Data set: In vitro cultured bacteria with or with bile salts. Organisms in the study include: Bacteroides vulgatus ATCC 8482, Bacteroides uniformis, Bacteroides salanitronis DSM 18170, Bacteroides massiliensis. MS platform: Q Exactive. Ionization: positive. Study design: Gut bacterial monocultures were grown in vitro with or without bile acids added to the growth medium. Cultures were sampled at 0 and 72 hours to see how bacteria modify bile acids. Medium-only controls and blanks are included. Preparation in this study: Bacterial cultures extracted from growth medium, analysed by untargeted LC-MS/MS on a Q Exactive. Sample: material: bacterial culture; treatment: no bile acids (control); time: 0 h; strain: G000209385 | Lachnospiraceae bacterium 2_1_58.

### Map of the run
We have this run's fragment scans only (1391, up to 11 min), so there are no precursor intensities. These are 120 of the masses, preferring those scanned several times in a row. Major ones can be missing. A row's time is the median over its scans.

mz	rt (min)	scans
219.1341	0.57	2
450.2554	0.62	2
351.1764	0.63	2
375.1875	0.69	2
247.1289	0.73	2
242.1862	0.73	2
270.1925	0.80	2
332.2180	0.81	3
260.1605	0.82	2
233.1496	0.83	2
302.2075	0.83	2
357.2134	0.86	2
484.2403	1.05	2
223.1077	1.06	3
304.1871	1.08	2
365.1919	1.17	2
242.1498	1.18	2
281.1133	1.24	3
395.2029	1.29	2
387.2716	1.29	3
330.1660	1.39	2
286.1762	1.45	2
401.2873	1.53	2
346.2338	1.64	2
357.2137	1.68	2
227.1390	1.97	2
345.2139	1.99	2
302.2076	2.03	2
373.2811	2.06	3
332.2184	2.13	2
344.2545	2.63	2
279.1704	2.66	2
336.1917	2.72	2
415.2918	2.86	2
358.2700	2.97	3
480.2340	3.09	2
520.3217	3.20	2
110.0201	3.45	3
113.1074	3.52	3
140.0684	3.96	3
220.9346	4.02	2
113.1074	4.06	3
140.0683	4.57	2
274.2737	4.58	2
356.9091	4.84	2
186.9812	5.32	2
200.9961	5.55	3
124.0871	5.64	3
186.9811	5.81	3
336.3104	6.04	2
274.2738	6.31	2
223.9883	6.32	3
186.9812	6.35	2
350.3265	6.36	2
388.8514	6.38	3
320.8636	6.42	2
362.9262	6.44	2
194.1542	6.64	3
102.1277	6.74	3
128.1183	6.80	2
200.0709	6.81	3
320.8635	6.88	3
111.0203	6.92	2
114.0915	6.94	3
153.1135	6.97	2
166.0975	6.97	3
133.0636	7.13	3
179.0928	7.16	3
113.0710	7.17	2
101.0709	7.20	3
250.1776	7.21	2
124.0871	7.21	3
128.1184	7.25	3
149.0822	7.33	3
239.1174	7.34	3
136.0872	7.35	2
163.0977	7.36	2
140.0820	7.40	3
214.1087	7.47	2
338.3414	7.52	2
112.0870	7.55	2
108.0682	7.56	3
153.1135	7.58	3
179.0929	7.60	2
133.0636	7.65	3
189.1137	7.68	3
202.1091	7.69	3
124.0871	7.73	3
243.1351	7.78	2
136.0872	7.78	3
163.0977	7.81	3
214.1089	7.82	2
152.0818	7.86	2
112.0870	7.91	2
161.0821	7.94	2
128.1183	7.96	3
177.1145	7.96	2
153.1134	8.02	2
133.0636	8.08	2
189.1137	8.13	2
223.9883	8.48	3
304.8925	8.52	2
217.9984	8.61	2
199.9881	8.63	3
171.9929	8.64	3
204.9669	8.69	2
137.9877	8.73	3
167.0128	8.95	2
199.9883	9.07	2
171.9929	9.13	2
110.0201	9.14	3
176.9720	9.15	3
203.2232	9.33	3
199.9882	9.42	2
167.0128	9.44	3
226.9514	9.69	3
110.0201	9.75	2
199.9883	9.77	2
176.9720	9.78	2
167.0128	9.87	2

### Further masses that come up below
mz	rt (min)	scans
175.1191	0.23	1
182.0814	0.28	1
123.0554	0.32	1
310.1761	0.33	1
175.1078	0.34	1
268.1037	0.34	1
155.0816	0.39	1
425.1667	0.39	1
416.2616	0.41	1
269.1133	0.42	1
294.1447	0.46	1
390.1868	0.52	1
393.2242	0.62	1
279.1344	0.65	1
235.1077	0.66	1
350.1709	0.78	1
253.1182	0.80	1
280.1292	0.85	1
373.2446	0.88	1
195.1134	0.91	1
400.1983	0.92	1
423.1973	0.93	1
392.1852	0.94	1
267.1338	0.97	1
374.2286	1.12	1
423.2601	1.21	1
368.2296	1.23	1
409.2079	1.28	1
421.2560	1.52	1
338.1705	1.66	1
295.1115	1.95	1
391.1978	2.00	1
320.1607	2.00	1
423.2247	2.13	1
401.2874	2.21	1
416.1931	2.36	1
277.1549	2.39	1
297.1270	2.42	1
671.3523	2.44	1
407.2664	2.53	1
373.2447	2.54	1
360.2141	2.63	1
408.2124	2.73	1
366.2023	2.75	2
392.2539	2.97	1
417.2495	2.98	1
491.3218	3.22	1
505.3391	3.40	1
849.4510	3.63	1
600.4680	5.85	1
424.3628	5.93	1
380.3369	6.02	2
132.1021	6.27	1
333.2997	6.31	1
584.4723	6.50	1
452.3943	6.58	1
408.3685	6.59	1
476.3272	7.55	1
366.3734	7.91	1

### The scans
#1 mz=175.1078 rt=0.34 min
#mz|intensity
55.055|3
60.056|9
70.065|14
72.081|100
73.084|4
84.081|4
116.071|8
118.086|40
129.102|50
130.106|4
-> Gly-Val, C7H14N2O3, [M+H]+, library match (level 2). SMILES C(NC(=O)CN)(C(=O)O)C(C)C Stereochemistry is not determined. Belongs to Carboxylic acids and derivatives.
Peak assignments:
  55.055 C4H7+
  70.065 C4H8N+
  72.081 C4H10N+ valine immonium
  84.081 C5H10N+ (C2H5NO3 lost)
  116.071 C5H10NO2+ from *NC(C(=O)O)C(C)C
  118.086 C5H12NO2+ from *NC(C(=O)O)C(C)C
  129.102 C6H13N2O+ (CH2O2 lost)

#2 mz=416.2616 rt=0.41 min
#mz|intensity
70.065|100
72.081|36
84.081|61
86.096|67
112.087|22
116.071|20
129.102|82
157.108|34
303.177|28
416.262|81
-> Tentatively Ile-Gln-Arg, CCC(C)C(N)C(=O)NC(CCC(N)=O)C(=O)NC(CCCN=C(N)N)C(=O)O or a related isomer (C17H33N7O5, [M+H]+). Likely class: Polypeptides.
Peak assignments:
  70.065 C4H8N+
  72.081 C4H10N+
  84.081 C5H10N+
  86.096 C5H12N+
  112.087 C5H10N3+
  116.071 C5H10NO2+
  129.102 C6H13N2O+
  157.108 C6H13N4O+
  303.177 C11H23N6O4+
  416.262 C17H34N7O5+ precursor

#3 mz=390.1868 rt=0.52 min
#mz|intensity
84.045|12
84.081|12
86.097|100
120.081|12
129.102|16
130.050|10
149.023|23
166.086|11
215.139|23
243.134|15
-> Tentatively Leu-Glu-Glu, CC(C)CC(N)C(=O)NC(CCC(=O)O)C(=O)NC(CCC(=O)O)C(=O)O or a related isomer (C16H27N3O8, [M+H]+). Likely class: Polypeptides.
Candidates for C16H27N3O8 [M+H]+, with the chance of each:
  Leu-Glu-Glu, CC(C)CC(N)C(=O)NC(CCC(=O)O)C(=O)NC(CCC(=O)O)C(=O)O, p=40%
  Ile-Glu-Glu, CCC(C)C(N)C(=O)NC(CCC(=O)O)C(=O)NC(CCC(=O)O)C(=O)O, p=6%
  none of these, p=54%
Peak assignments:
  84.045 C4H6NO+
  84.081 C5H10N+
  86.097 C5H12N+
  120.081 C8H10N+
  129.102 C6H13N2O+
  130.050 C5H8NO3+
  149.023 C8H5O3+
  166.086 C9H12NO2+
  215.139 C10H19N2O3+
  243.134 C11H19N2O4+

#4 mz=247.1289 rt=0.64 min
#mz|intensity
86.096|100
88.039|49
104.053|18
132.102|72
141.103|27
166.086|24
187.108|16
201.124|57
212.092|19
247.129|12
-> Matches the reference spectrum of aspartylleucine. Formula C10H18N2O5, ion [M+H]+, structure CC(C)CC(NC(=O)C(N)CC(=O)O)C(=O)O. No standard was run, so an isomer is possible. (Organic acids and derivatives / Carboxylic acids and derivatives).
Peak assignments:
  86.096 C5H12N+
  88.039 C3H6NO2+
  132.102 C6H14NO2+
  141.103 C7H13N2O+
  166.086 C9H12NO2+
  187.108 C8H15N2O3+ (C2H4O2 lost)
  201.124 C9H17N2O3+ (CH2O2 lost)
  212.092 C10H14NO4+ (H2O + NH3 lost)
  247.129 C10H19N2O5+ precursor

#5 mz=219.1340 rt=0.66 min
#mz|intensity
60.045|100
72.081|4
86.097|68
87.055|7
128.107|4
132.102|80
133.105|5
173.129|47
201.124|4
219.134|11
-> [M+H]+ of Serylleucine (C9H18N2O4); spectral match. OC(=O)C(CC(C)C)NC(=O)C(N)CO Stereochemistry is not determined. Class: Organic acids and derivatives > Carboxylic acids and derivatives.
Peak assignments:
  60.045 C2H6NO+
  72.081 C4H10N+
  86.097 C5H12N+
  87.055 C3H7N2O+
  128.107 C7H14NO+ (C2H5NO3 lost)
  132.102 C6H14NO2+ (C3H5NO2 lost)
  173.129 C8H17N2O2+ (CH2O2 lost)
  201.124 C9H17N2O3+ (H2O lost)
  219.134 C9H19N2O4+ precursor

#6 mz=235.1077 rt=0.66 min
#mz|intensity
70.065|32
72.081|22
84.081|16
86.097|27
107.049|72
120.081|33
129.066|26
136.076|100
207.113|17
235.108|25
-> Tentatively cyclo(L-Tyr-Ala), CC1NC(=O)C(Cc2ccc(O)cc2)NC1=O or a related isomer (C12H14N2O3, [M+H]+). Likely class: Carboxylic acids and derivatives.
Peak assignments:
  70.065 C4H8N+
  72.081 C4H10N+
  84.081 C5H10N+
  107.049 C7H7O+
  120.081 C8H10N+
  129.066 C5H9N2O2+
  136.076 C8H10NO+ (C4H5NO2 lost)
  207.113 C11H15N2O2+ (CO lost)
  235.108 C12H15N2O3+ precursor

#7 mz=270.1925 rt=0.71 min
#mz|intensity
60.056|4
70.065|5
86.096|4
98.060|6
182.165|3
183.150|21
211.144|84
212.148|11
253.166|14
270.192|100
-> Tentatively cyclo(L-Leu-Arg), CC(C)CC1NC(=O)C(CCCNC(=N)N)NC1=O or a related isomer (C12H23N5O2, [M+H]+). Likely class: Carboxylic acids and derivatives.
Candidates for C12H23N5O2 [M+H]+, with the chance of each:
  cyclo(L-Leu-Arg), CC(C)CC1NC(=O)C(CCCNC(=N)N)NC1=O, p=36%
  CCC(C)C1NC(=O)C(CCCNC(=N)N)NC1=O (in silico), p=8%
  none of these, p=56%
Peak assignments:
  70.065 C4H8N+
  86.096 C5H12N+
  98.060 C5H8NO+
  183.150 C10H19N2O+ (C2H5N3O lost)
  211.144 C11H19N2O2+ (CH5N3 lost)
  253.166 C12H21N4O2+ (NH3 lost)
  270.192 C12H24N5O2+ precursor

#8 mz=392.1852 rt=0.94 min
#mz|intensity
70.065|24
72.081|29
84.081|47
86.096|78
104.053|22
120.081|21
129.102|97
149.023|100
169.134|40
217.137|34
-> Tentatively Leu-Met-Glu, CSCCC(NC(=O)C(N)CC(C)C)C(=O)NC(CCC(=O)O)C(=O)O or a related isomer (C16H29N3O6S, [M+H]+).
Candidates for C16H29N3O6S [M+H]+, with the chance of each:
  Leu-Met-Glu, CSCCC(NC(=O)C(N)CC(C)C)C(=O)NC(CCC(=O)O)C(=O)O, p=14%
  none of these, p=86%
Peak assignments:
  70.065 C4H8N+
  72.081 C4H10N+
  84.081 C5H10N+
  86.096 C5H12N+
  104.053 C4H10NS+
  120.081 C8H10N+
  129.102 C6H13N2O+
  149.023 C8H5O3+
  169.134 C9H17N2O+
  217.137 C10H21N2OS+

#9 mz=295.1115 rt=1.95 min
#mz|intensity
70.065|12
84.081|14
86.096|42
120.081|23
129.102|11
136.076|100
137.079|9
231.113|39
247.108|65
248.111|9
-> Tentatively CSCCC1NC(=O)C(Cc2ccc(O)cc2)NC1=O or a related isomer (C14H18N2O3S, [M+H]+).
Peak assignments:
  70.065 C4H8N+
  84.081 C5H10N+
  86.096 C5H12N+
  120.081 C8H10N+
  129.102 C6H13N2O+
  136.076 C8H10NO+
  231.113 C13H15N2O2+ (CH4OS lost)
  247.108 C13H15N2O3+ (CH4S lost)

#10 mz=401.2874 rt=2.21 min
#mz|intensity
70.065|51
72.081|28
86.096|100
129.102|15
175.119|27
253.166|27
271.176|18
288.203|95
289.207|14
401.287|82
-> Tentatively Ile-Arg-Leu, CCC(C)C(N)C(=O)NC(CCCN=C(N)N)C(=O)NC(CC(C)C)C(=O)O or a related isomer (C18H36N6O4, [M+H]+). Likely class: Polypeptides.
Peak assignments:
  70.065 C4H8N+
  72.081 C4H10N+
  86.096 C5H12N+
  129.102 C6H13N2O+
  175.119 C6H15N4O2+
  253.166 C12H21N4O2+
  271.176 C12H23N4O3+
  288.203 C12H26N5O3+
  401.287 C18H37N6O4+ precursor

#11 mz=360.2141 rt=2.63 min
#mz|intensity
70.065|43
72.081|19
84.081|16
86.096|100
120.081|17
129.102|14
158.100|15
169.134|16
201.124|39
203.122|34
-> Tentatively Leu-Asp-Ile, CCC(C)C(NC(=O)C(CC(=O)O)NC(=O)C(N)CC(C)C)C(=O)O or a related isomer (C16H29N3O6, [M+H]+).
Peak assignments:
  70.065 C4H8N+
  72.081 C4H10N+
  84.081 C5H10N+
  86.096 C5H12N+
  120.081 C8H10N+
  129.102 C6H13N2O+
  169.134 C9H17N2O+
  201.124 C9H17N2O3+

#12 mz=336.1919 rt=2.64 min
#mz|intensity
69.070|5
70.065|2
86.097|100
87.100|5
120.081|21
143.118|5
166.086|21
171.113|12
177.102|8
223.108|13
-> Tentatively Ile-Gly-Phe, CCC(C)C(N)C(=O)NCC(=O)NC(Cc1ccccc1)C(=O)O or a related isomer (C17H25N3O4, [M+H]+). Likely class: Polypeptides.
Peak assignments:
  69.070 C5H9+
  86.097 C5H12N+
  120.081 C8H10N+
  143.118 C7H15N2O+
  166.086 C9H12NO2+
  171.113 C8H15N2O2+
  177.102 C10H13N2O+
  223.108 C11H15N2O3+

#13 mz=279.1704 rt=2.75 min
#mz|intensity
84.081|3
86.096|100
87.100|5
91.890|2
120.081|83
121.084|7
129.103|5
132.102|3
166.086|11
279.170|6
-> [M+H]+ of H-Leu-Phe-OH (C15H22N2O3); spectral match. CC(C)CC(N)C(=O)NC(Cc1ccccc1)C(=O)O A positional isomer or stereoisomer could give the same spectrum. Belongs to Carboxylic acids and derivatives.
Peak assignments:
  84.081 C5H10N+
  86.096 C5H12N+
  120.081 C8H10N+
  129.103 C6H13N2O+
  132.102 C6H14NO2+
  166.086 C9H12NO2+
  279.170 C15H23N2O3+ precursor

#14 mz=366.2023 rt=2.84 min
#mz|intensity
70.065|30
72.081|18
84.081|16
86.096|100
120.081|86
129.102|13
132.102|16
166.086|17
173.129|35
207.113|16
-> Tentatively Leu-Ser-Phe, CC(C)CC(N)C(=O)NC(CO)C(=O)NC(Cc1ccccc1)C(=O)O or a related isomer (C18H27N3O5, [M+H]+). Likely class: Polypeptides.
Peak assignments:
  70.065 C4H8N+
  72.081 C4H10N+
  84.081 C5H10N+
  86.096 C5H12N+
  120.081 C8H10N+
  129.102 C6H13N2O+
  132.102 C6H14NO2+
  166.086 C9H12NO2+
  173.129 C8H17N2O2+
  207.113 C11H15N2O2+

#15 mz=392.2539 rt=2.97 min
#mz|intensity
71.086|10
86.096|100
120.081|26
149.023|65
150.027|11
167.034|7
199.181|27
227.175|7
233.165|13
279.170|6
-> Tentatively Leu-Leu-Phe, CC(C)CC(N)C(=O)NC(CC(C)C)C(=O)NC(Cc1ccccc1)C(=O)O or a related isomer (C21H33N3O4, [M+H]+). Likely class: Polypeptides.
Candidates for C21H33N3O4 [M+H]+, with the chance of each:
  Leu-Leu-Phe, CC(C)CC(N)C(=O)NC(CC(C)C)C(=O)NC(Cc1ccccc1)C(=O)O, p=23%
  Leu-Ile-Phe, CCC(C)C(NC(=O)C(N)CC(C)C)C(=O)NC(Cc1ccccc1)C(=O)O, p=10%
  Ile-Leu-Phe, CCC(C)C(N)C(=O)NC(CC(C)C)C(=O)NC(Cc1ccccc1)C(=O)O, p=6%
  Ile-Ile-Phe, CCC(C)C(N)C(=O)NC(C(=O)NC(Cc1ccccc1)C(=O)O)C(C)CC, p=6%
  none of these, p=55%
Peak assignments:
  71.086 C5H11+
  86.096 C5H12N+
  120.081 C8H10N+
  149.023 C8H5O3+
  167.034 C8H7O4+
  199.181 C11H23N2O+
  227.175 C12H23N2O2+
  233.165 C14H21N2O+
  279.170 C15H23N2O3+

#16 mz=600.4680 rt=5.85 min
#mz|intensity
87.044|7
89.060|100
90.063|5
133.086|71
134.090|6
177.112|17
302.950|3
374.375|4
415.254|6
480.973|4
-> Likely Polidocanol, CCCCCCCCCCCCOCCOCCOCCOCCOCCOCCOCCOCCOCCO or a close isomer (C30H62O10, [M+NH4]+). Likely class: Organooxygen compounds.
Peak assignments:
  87.044 C4H7O2+
  89.060 C4H9O2+
  133.086 C6H13O3+
  177.112 C8H17O4+
  415.254 C18H39O10+

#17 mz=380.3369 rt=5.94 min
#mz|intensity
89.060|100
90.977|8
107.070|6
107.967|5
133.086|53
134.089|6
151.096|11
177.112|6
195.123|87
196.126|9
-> Tentatively 3,6,9,12-Tetraoxatetracosan-1-ol, CCCCCCCCCCCCOCCOCCOCCOCCO or a related isomer (C20H42O5, [M+NH4]+). Likely class: Organooxygen compounds.
Peak assignments:
  107.070 C4H11O3+
  151.096 C6H15O4+
  195.123 C8H19O5+

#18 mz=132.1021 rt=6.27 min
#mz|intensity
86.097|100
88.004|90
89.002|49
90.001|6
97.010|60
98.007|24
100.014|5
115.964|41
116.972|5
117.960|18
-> Tentatively Leucine, CC(C)CC(N)C(=O)O or a related isomer (C6H13NO2, [M+H]+). Much of the strong signal is not assigned to this ion.

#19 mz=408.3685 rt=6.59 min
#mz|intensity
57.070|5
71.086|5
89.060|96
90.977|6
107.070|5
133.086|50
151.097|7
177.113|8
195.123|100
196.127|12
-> Tentatively 2-[2-[2-(2-tetradecoxyethoxy)ethoxy]ethoxy]ethanol, CCCCCCCCCCCCCCOCCOCCOCCOCCO or a related isomer (C22H46O5, [M+NH4]+). Likely class: Organooxygen compounds.
Peak assignments:
  57.070 C4H9+
  71.086 C5H11+
  107.070 C4H11O3+
  151.097 C6H15O4+
  195.123 C8H19O5+

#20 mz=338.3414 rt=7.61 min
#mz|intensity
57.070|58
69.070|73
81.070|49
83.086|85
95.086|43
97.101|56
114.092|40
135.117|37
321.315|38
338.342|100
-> C22H43NO, seen as [M+H]+: FA 22:1 amide. Compound class: fatty acid amide.
Peak assignments:
  57.070 C4H9+
  69.070 C5H9+
  81.070 C6H9+
  83.086 C6H11+
  95.086 C7H11+
  97.101 C7H13+
  114.092 C6H12NO+
  135.117 C10H15+
  321.315 C22H41O+ (NH3 lost)
  338.342 C22H44NO+ precursor

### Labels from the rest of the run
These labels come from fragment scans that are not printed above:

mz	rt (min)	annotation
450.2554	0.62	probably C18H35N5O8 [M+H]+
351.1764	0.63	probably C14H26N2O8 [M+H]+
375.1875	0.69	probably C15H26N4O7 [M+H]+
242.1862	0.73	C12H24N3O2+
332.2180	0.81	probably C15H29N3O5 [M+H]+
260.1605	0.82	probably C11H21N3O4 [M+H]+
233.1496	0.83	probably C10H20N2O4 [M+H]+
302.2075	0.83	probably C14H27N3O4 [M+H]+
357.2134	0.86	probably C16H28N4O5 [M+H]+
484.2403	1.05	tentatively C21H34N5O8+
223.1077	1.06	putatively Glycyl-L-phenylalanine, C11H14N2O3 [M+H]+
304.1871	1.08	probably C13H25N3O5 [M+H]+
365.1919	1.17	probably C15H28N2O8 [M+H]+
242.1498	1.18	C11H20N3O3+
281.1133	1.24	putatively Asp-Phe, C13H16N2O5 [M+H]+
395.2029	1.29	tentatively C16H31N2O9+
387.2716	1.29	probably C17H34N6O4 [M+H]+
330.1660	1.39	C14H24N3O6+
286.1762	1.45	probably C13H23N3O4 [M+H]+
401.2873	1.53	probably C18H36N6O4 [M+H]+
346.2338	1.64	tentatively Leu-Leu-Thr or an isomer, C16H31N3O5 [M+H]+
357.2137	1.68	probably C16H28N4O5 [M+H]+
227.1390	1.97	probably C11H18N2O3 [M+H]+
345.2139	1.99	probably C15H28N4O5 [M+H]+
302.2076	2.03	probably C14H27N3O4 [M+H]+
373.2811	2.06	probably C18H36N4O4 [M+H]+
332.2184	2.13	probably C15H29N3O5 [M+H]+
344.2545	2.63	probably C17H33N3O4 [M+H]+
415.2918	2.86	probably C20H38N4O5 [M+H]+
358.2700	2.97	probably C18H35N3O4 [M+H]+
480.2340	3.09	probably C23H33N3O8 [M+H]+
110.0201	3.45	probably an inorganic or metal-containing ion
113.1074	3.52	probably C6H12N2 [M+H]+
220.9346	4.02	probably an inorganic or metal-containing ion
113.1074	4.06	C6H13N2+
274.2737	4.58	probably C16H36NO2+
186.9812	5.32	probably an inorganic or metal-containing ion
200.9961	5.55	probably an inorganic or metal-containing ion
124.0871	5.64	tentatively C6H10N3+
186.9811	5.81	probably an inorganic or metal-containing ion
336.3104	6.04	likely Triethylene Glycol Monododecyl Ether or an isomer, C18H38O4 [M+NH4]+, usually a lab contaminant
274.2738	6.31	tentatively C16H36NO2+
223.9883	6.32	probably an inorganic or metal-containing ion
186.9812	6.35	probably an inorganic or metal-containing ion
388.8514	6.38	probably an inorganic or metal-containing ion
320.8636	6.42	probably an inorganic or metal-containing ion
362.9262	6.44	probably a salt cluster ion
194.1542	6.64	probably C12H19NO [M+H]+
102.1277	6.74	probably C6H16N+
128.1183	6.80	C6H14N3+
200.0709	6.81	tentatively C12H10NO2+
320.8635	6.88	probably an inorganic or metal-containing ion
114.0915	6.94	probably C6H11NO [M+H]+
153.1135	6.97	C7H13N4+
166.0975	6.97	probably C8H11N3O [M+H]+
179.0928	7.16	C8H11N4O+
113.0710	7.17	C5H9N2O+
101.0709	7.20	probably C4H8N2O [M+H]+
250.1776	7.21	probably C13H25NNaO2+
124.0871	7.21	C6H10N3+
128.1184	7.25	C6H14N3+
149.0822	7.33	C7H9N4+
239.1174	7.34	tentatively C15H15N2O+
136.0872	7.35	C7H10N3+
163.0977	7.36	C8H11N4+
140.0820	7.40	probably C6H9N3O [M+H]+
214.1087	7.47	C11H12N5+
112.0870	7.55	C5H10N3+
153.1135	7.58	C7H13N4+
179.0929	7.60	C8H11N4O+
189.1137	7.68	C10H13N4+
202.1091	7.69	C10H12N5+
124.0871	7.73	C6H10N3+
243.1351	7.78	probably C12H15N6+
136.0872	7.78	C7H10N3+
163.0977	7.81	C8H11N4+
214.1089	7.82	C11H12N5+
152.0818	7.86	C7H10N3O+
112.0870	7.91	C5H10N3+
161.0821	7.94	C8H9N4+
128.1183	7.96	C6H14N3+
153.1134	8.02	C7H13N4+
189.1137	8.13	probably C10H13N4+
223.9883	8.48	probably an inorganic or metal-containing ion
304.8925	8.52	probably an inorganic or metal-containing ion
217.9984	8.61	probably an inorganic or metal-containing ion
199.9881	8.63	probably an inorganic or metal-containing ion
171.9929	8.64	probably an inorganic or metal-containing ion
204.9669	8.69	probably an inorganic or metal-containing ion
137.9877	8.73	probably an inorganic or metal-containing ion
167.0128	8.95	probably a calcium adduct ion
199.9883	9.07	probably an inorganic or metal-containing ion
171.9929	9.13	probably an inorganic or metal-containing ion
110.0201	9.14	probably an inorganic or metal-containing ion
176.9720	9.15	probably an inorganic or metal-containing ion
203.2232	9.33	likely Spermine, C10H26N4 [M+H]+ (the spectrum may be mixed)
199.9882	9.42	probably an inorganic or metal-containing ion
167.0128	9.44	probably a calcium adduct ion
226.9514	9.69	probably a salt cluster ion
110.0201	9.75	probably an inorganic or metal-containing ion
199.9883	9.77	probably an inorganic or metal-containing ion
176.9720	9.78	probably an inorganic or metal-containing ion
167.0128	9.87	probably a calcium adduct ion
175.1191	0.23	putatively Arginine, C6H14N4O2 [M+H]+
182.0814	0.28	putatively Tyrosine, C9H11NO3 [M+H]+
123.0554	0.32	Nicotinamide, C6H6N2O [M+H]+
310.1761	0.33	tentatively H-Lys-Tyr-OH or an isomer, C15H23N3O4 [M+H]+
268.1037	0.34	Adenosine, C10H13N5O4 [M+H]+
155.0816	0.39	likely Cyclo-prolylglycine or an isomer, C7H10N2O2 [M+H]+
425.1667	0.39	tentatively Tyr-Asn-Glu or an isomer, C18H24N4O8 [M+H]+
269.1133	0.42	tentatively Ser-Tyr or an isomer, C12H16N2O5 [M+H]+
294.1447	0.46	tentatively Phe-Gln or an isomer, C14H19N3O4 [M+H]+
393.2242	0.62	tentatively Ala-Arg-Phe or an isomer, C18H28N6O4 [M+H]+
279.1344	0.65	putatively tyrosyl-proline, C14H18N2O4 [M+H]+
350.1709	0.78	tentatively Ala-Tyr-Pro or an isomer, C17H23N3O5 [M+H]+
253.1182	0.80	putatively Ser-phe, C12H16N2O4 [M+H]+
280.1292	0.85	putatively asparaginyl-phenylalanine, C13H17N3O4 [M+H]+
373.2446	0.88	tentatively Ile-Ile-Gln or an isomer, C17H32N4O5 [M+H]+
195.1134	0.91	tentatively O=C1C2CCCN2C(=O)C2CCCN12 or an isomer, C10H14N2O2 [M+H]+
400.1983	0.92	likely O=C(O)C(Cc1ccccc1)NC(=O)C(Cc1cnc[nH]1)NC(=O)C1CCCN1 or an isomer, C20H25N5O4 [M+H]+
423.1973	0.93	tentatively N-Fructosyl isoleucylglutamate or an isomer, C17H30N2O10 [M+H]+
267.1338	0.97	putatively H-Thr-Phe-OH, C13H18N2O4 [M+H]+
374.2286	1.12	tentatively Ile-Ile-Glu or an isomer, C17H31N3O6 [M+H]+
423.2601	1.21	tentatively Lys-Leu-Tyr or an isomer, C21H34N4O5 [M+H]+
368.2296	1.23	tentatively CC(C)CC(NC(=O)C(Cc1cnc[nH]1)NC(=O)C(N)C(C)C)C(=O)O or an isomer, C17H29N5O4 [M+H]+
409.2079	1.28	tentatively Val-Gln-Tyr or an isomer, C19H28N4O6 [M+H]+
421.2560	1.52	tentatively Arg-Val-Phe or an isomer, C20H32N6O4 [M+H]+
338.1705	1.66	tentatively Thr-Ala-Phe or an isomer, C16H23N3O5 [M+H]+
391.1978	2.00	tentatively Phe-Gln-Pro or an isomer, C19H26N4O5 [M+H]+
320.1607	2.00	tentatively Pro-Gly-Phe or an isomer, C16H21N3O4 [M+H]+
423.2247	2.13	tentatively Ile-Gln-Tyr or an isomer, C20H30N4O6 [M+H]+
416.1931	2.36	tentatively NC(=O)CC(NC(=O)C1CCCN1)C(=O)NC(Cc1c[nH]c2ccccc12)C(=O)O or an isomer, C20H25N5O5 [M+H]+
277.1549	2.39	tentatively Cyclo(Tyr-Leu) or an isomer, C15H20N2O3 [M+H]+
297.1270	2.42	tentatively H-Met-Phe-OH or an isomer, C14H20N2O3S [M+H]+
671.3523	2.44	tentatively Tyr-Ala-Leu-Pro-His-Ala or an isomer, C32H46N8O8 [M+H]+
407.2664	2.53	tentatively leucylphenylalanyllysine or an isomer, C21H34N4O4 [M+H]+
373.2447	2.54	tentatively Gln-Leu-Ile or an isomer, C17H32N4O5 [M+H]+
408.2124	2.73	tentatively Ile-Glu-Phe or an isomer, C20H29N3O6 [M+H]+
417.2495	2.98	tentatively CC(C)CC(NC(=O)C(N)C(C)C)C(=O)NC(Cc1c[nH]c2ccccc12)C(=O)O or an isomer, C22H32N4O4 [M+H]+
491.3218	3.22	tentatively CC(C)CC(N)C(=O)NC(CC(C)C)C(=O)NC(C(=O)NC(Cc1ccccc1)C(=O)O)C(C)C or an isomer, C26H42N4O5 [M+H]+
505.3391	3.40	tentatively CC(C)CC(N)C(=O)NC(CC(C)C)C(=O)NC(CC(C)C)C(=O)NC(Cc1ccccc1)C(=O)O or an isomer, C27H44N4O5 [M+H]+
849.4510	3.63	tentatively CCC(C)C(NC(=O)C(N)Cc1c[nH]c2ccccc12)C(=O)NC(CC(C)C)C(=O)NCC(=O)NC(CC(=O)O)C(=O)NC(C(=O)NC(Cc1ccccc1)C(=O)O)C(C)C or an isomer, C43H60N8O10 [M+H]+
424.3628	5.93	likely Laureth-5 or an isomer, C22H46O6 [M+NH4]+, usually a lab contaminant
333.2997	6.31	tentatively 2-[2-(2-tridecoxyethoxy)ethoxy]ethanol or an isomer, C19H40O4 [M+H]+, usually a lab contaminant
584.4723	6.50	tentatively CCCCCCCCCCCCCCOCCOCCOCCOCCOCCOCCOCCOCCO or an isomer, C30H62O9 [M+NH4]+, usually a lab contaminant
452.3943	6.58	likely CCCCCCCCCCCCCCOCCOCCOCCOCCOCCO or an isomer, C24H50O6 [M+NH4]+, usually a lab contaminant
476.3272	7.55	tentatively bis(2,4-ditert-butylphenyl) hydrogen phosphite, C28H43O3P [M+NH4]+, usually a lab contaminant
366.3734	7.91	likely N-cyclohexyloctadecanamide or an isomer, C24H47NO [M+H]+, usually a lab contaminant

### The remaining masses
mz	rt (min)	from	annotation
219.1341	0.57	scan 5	putatively Serylleucine or an isomer, C9H18N2O4 [M+H]+
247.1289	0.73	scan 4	putatively aspartylleucine or an isomer, C10H18N2O5 [M+H]+
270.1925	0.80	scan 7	tentatively cyclo(L-Leu-Arg) or an isomer, C12H23N5O2 [M+H]+
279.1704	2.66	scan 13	putatively H-Leu-Phe-OH or an isomer, C15H22N2O3 [M+H]+
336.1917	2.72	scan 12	tentatively Ile-Gly-Phe or an isomer, C17H25N3O4 [M+H]+
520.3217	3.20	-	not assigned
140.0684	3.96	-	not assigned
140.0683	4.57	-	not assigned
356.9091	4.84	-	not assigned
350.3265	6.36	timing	probably [M+NH4]+ of the molecule that gives 333.2997 (tentatively 2-[2-(2-tridecoxyethoxy)ethoxy]ethanol or an isomer), usually a lab contaminant
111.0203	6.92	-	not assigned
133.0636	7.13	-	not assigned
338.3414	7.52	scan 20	putatively FA 22:1 amide, C22H43NO [M+H]+, usually a lab contaminant
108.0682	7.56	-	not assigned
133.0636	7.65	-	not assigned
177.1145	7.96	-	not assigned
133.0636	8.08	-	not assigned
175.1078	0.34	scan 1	putatively Gly-Val, C7H14N2O3 [M+H]+
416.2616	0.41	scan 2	tentatively Ile-Gln-Arg or an isomer, C17H33N7O5 [M+H]+
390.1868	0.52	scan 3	tentatively Leu-Glu-Glu or an isomer, C16H27N3O8 [M+H]+
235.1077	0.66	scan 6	tentatively cyclo(L-Tyr-Ala) or an isomer, C12H14N2O3 [M+H]+
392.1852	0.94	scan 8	tentatively Leu-Met-Glu or an isomer, C16H29N3O6S [M+H]+
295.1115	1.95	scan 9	tentatively CSCCC1NC(=O)C(Cc2ccc(O)cc2)NC1=O or an isomer, C14H18N2O3S [M+H]+
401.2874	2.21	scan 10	tentatively Ile-Arg-Leu or an isomer, C18H36N6O4 [M+H]+
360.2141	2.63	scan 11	tentatively Leu-Asp-Ile or an isomer, C16H29N3O6 [M+H]+
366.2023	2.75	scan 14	tentatively Leu-Ser-Phe or an isomer, C18H27N3O5 [M+H]+
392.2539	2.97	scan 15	tentatively Leu-Leu-Phe or an isomer, C21H33N3O4 [M+H]+
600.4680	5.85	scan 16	likely Polidocanol or an isomer, C30H62O10 [M+NH4]+, usually a lab contaminant
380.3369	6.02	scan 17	tentatively 3,6,9,12-Tetraoxatetracosan-1-ol or an isomer, C20H42O5 [M+NH4]+, usually a lab contaminant
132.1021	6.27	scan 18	tentatively Leucine or an isomer, C6H13NO2 [M+H]+ (the spectrum may be mixed)
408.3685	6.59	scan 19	tentatively 2-[2-[2-(2-tetradecoxyethoxy)ethoxy]ethoxy]ethanol or an isomer, C22H46O5 [M+NH4]+, usually a lab contaminant

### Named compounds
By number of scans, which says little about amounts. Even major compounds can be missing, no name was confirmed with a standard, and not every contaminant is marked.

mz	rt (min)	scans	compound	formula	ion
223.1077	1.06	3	putatively Glycyl-L-phenylalanine	C11H14N2O3	[M+H]+
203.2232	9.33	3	likely Spermine (the spectrum may be mixed)	C10H26N4	[M+H]+
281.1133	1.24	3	putatively Asp-Phe	C13H16N2O5	[M+H]+
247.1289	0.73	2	putatively aspartylleucine or an isomer	C10H18N2O5	[M+H]+
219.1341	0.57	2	putatively Serylleucine or an isomer	C9H18N2O4	[M+H]+
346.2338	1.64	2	tentatively Leu-Leu-Thr or an isomer	C16H31N3O5	[M+H]+
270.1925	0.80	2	tentatively cyclo(L-Leu-Arg) or an isomer	C12H23N5O2	[M+H]+
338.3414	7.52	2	putatively FA 22:1 amide, usually a lab contaminant	C22H43NO	[M+H]+
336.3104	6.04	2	likely Triethylene Glycol Monododecyl Ether or an isomer, usually a lab contaminant	C18H38O4	[M+NH4]+
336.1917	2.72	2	tentatively Ile-Gly-Phe or an isomer	C17H25N3O4	[M+H]+
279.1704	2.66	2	putatively H-Leu-Phe-OH or an isomer	C15H22N2O3	[M+H]+
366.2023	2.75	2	tentatively Leu-Ser-Phe or an isomer	C18H27N3O5	[M+H]+
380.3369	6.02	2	tentatively 3,6,9,12-Tetraoxatetracosan-1-ol or an isomer, usually a lab contaminant	C20H42O5	[M+NH4]+
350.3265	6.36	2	tentatively 2-[2-(2-tridecoxyethoxy)ethoxy]ethanol or an isomer, usually a lab contaminant	C19H40O4	probably [M+NH4]+
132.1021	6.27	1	tentatively Leucine or an isomer (the spectrum may be mixed)	C6H13NO2	[M+H]+
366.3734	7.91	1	likely N-cyclohexyloctadecanamide or an isomer, usually a lab contaminant	C24H47NO	[M+H]+
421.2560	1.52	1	tentatively Arg-Val-Phe or an isomer	C20H32N6O4	[M+H]+
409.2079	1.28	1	tentatively Val-Gln-Tyr or an isomer	C19H28N4O6	[M+H]+
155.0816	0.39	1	likely Cyclo-prolylglycine or an isomer	C7H10N2O2	[M+H]+
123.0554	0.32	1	Nicotinamide	C6H6N2O	[M+H]+
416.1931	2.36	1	tentatively NC(=O)CC(NC(=O)C1CCCN1)C(=O)NC(Cc1c[nH]c2ccccc12)C(=O)O or an isomer	C20H25N5O5	[M+H]+
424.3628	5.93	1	likely Laureth-5 or an isomer, usually a lab contaminant	C22H46O6	[M+NH4]+
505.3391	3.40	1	tentatively CC(C)CC(N)C(=O)NC(CC(C)C)C(=O)NC(CC(C)C)C(=O)NC(Cc1ccccc1)C(=O)O or an isomer	C27H44N4O5	[M+H]+
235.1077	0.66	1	tentatively cyclo(L-Tyr-Ala) or an isomer	C12H14N2O3	[M+H]+
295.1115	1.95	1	tentatively CSCCC1NC(=O)C(Cc2ccc(O)cc2)NC1=O or an isomer	C14H18N2O3S	[M+H]+
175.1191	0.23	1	putatively Arginine	C6H14N4O2	[M+H]+
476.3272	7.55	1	tentatively bis(2,4-ditert-butylphenyl) hydrogen phosphite, usually a lab contaminant	C28H43O3P	[M+NH4]+
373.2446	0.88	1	tentatively Ile-Ile-Gln or an isomer	C17H32N4O5	[M+H]+
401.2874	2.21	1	tentatively Ile-Arg-Leu or an isomer	C18H36N6O4	[M+H]+
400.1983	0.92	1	likely O=C(O)C(Cc1ccccc1)NC(=O)C(Cc1cnc[nH]1)NC(=O)C1CCCN1 or an isomer	C20H25N5O4	[M+H]+
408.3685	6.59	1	tentatively 2-[2-[2-(2-tetradecoxyethoxy)ethoxy]ethoxy]ethanol or an isomer, usually a lab contaminant	C22H46O5	[M+NH4]+
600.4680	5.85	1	likely Polidocanol or an isomer, usually a lab contaminant	C30H62O10	[M+NH4]+
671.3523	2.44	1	tentatively Tyr-Ala-Leu-Pro-His-Ala or an isomer	C32H46N8O8	[M+H]+
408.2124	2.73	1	tentatively Ile-Glu-Phe or an isomer	C20H29N3O6	[M+H]+
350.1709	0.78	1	tentatively Ala-Tyr-Pro or an isomer	C17H23N3O5	[M+H]+
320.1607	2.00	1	tentatively Pro-Gly-Phe or an isomer	C16H21N3O4	[M+H]+
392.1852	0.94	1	tentatively Leu-Met-Glu or an isomer	C16H29N3O6S	[M+H]+
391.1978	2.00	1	tentatively Phe-Gln-Pro or an isomer	C19H26N4O5	[M+H]+
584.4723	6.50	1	tentatively CCCCCCCCCCCCCCOCCOCCOCCOCCOCCOCCOCCOCCO or an isomer, usually a lab contaminant	C30H62O9	[M+NH4]+
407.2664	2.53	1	tentatively leucylphenylalanyllysine or an isomer	C21H34N4O4	[M+H]+
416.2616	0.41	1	tentatively Ile-Gln-Arg or an isomer	C17H33N7O5	[M+H]+
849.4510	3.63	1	tentatively CCC(C)C(NC(=O)C(N)Cc1c[nH]c2ccccc12)C(=O)NC(CC(C)C)C(=O)NCC(=O)NC(CC(=O)O)C(=O)NC(C(=O)NC(Cc1ccccc1)C(=O)O)C(C)C or an isomer	C43H60N8O10	[M+H]+
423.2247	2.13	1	tentatively Ile-Gln-Tyr or an isomer	C20H30N4O6	[M+H]+
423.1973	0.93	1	tentatively N-Fructosyl isoleucylglutamate or an isomer	C17H30N2O10	[M+H]+
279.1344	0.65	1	putatively tyrosyl-proline	C14H18N2O4	[M+H]+
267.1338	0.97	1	putatively H-Thr-Phe-OH	C13H18N2O4	[M+H]+
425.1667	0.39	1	tentatively Tyr-Asn-Glu or an isomer	C18H24N4O8	[M+H]+
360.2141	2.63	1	tentatively Leu-Asp-Ile or an isomer	C16H29N3O6	[M+H]+
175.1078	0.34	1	putatively Gly-Val	C7H14N2O3	[M+H]+
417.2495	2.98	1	tentatively CC(C)CC(NC(=O)C(N)C(C)C)C(=O)NC(Cc1c[nH]c2ccccc12)C(=O)O or an isomer	C22H32N4O4	[M+H]+
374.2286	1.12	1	tentatively Ile-Ile-Glu or an isomer	C17H31N3O6	[M+H]+
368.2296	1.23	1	tentatively CC(C)CC(NC(=O)C(Cc1cnc[nH]1)NC(=O)C(N)C(C)C)C(=O)O or an isomer	C17H29N5O4	[M+H]+
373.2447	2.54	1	tentatively Gln-Leu-Ile or an isomer	C17H32N4O5	[M+H]+
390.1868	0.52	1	tentatively Leu-Glu-Glu or an isomer	C16H27N3O8	[M+H]+
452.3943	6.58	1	likely CCCCCCCCCCCCCCOCCOCCOCCOCCOCCO or an isomer, usually a lab contaminant	C24H50O6	[M+NH4]+
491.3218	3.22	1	tentatively CC(C)CC(N)C(=O)NC(CC(C)C)C(=O)NC(C(=O)NC(Cc1ccccc1)C(=O)O)C(C)C or an isomer	C26H42N4O5	[M+H]+
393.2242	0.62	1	tentatively Ala-Arg-Phe or an isomer	C18H28N6O4	[M+H]+
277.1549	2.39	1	tentatively Cyclo(Tyr-Leu) or an isomer	C15H20N2O3	[M+H]+
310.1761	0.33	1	tentatively H-Lys-Tyr-OH or an isomer	C15H23N3O4	[M+H]+
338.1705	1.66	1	tentatively Thr-Ala-Phe or an isomer	C16H23N3O5	[M+H]+
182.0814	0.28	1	putatively Tyrosine	C9H11NO3	[M+H]+
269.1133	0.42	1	tentatively Ser-Tyr or an isomer	C12H16N2O5	[M+H]+
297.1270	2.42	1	tentatively H-Met-Phe-OH or an isomer	C14H20N2O3S	[M+H]+
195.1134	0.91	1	tentatively O=C1C2CCCN2C(=O)C2CCCN12 or an isomer	C10H14N2O2	[M+H]+
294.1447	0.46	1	tentatively Phe-Gln or an isomer	C14H19N3O4	[M+H]+
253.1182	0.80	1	putatively Ser-phe	C12H16N2O4	[M+H]+
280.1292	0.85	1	putatively asparaginyl-phenylalanine	C13H17N3O4	[M+H]+
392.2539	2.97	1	tentatively Leu-Leu-Phe or an isomer	C21H33N3O4	[M+H]+
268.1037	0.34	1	Adenosine	C10H13N5O4	[M+H]+
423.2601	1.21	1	tentatively Lys-Leu-Tyr or an isomer	C21H34N4O5	[M+H]+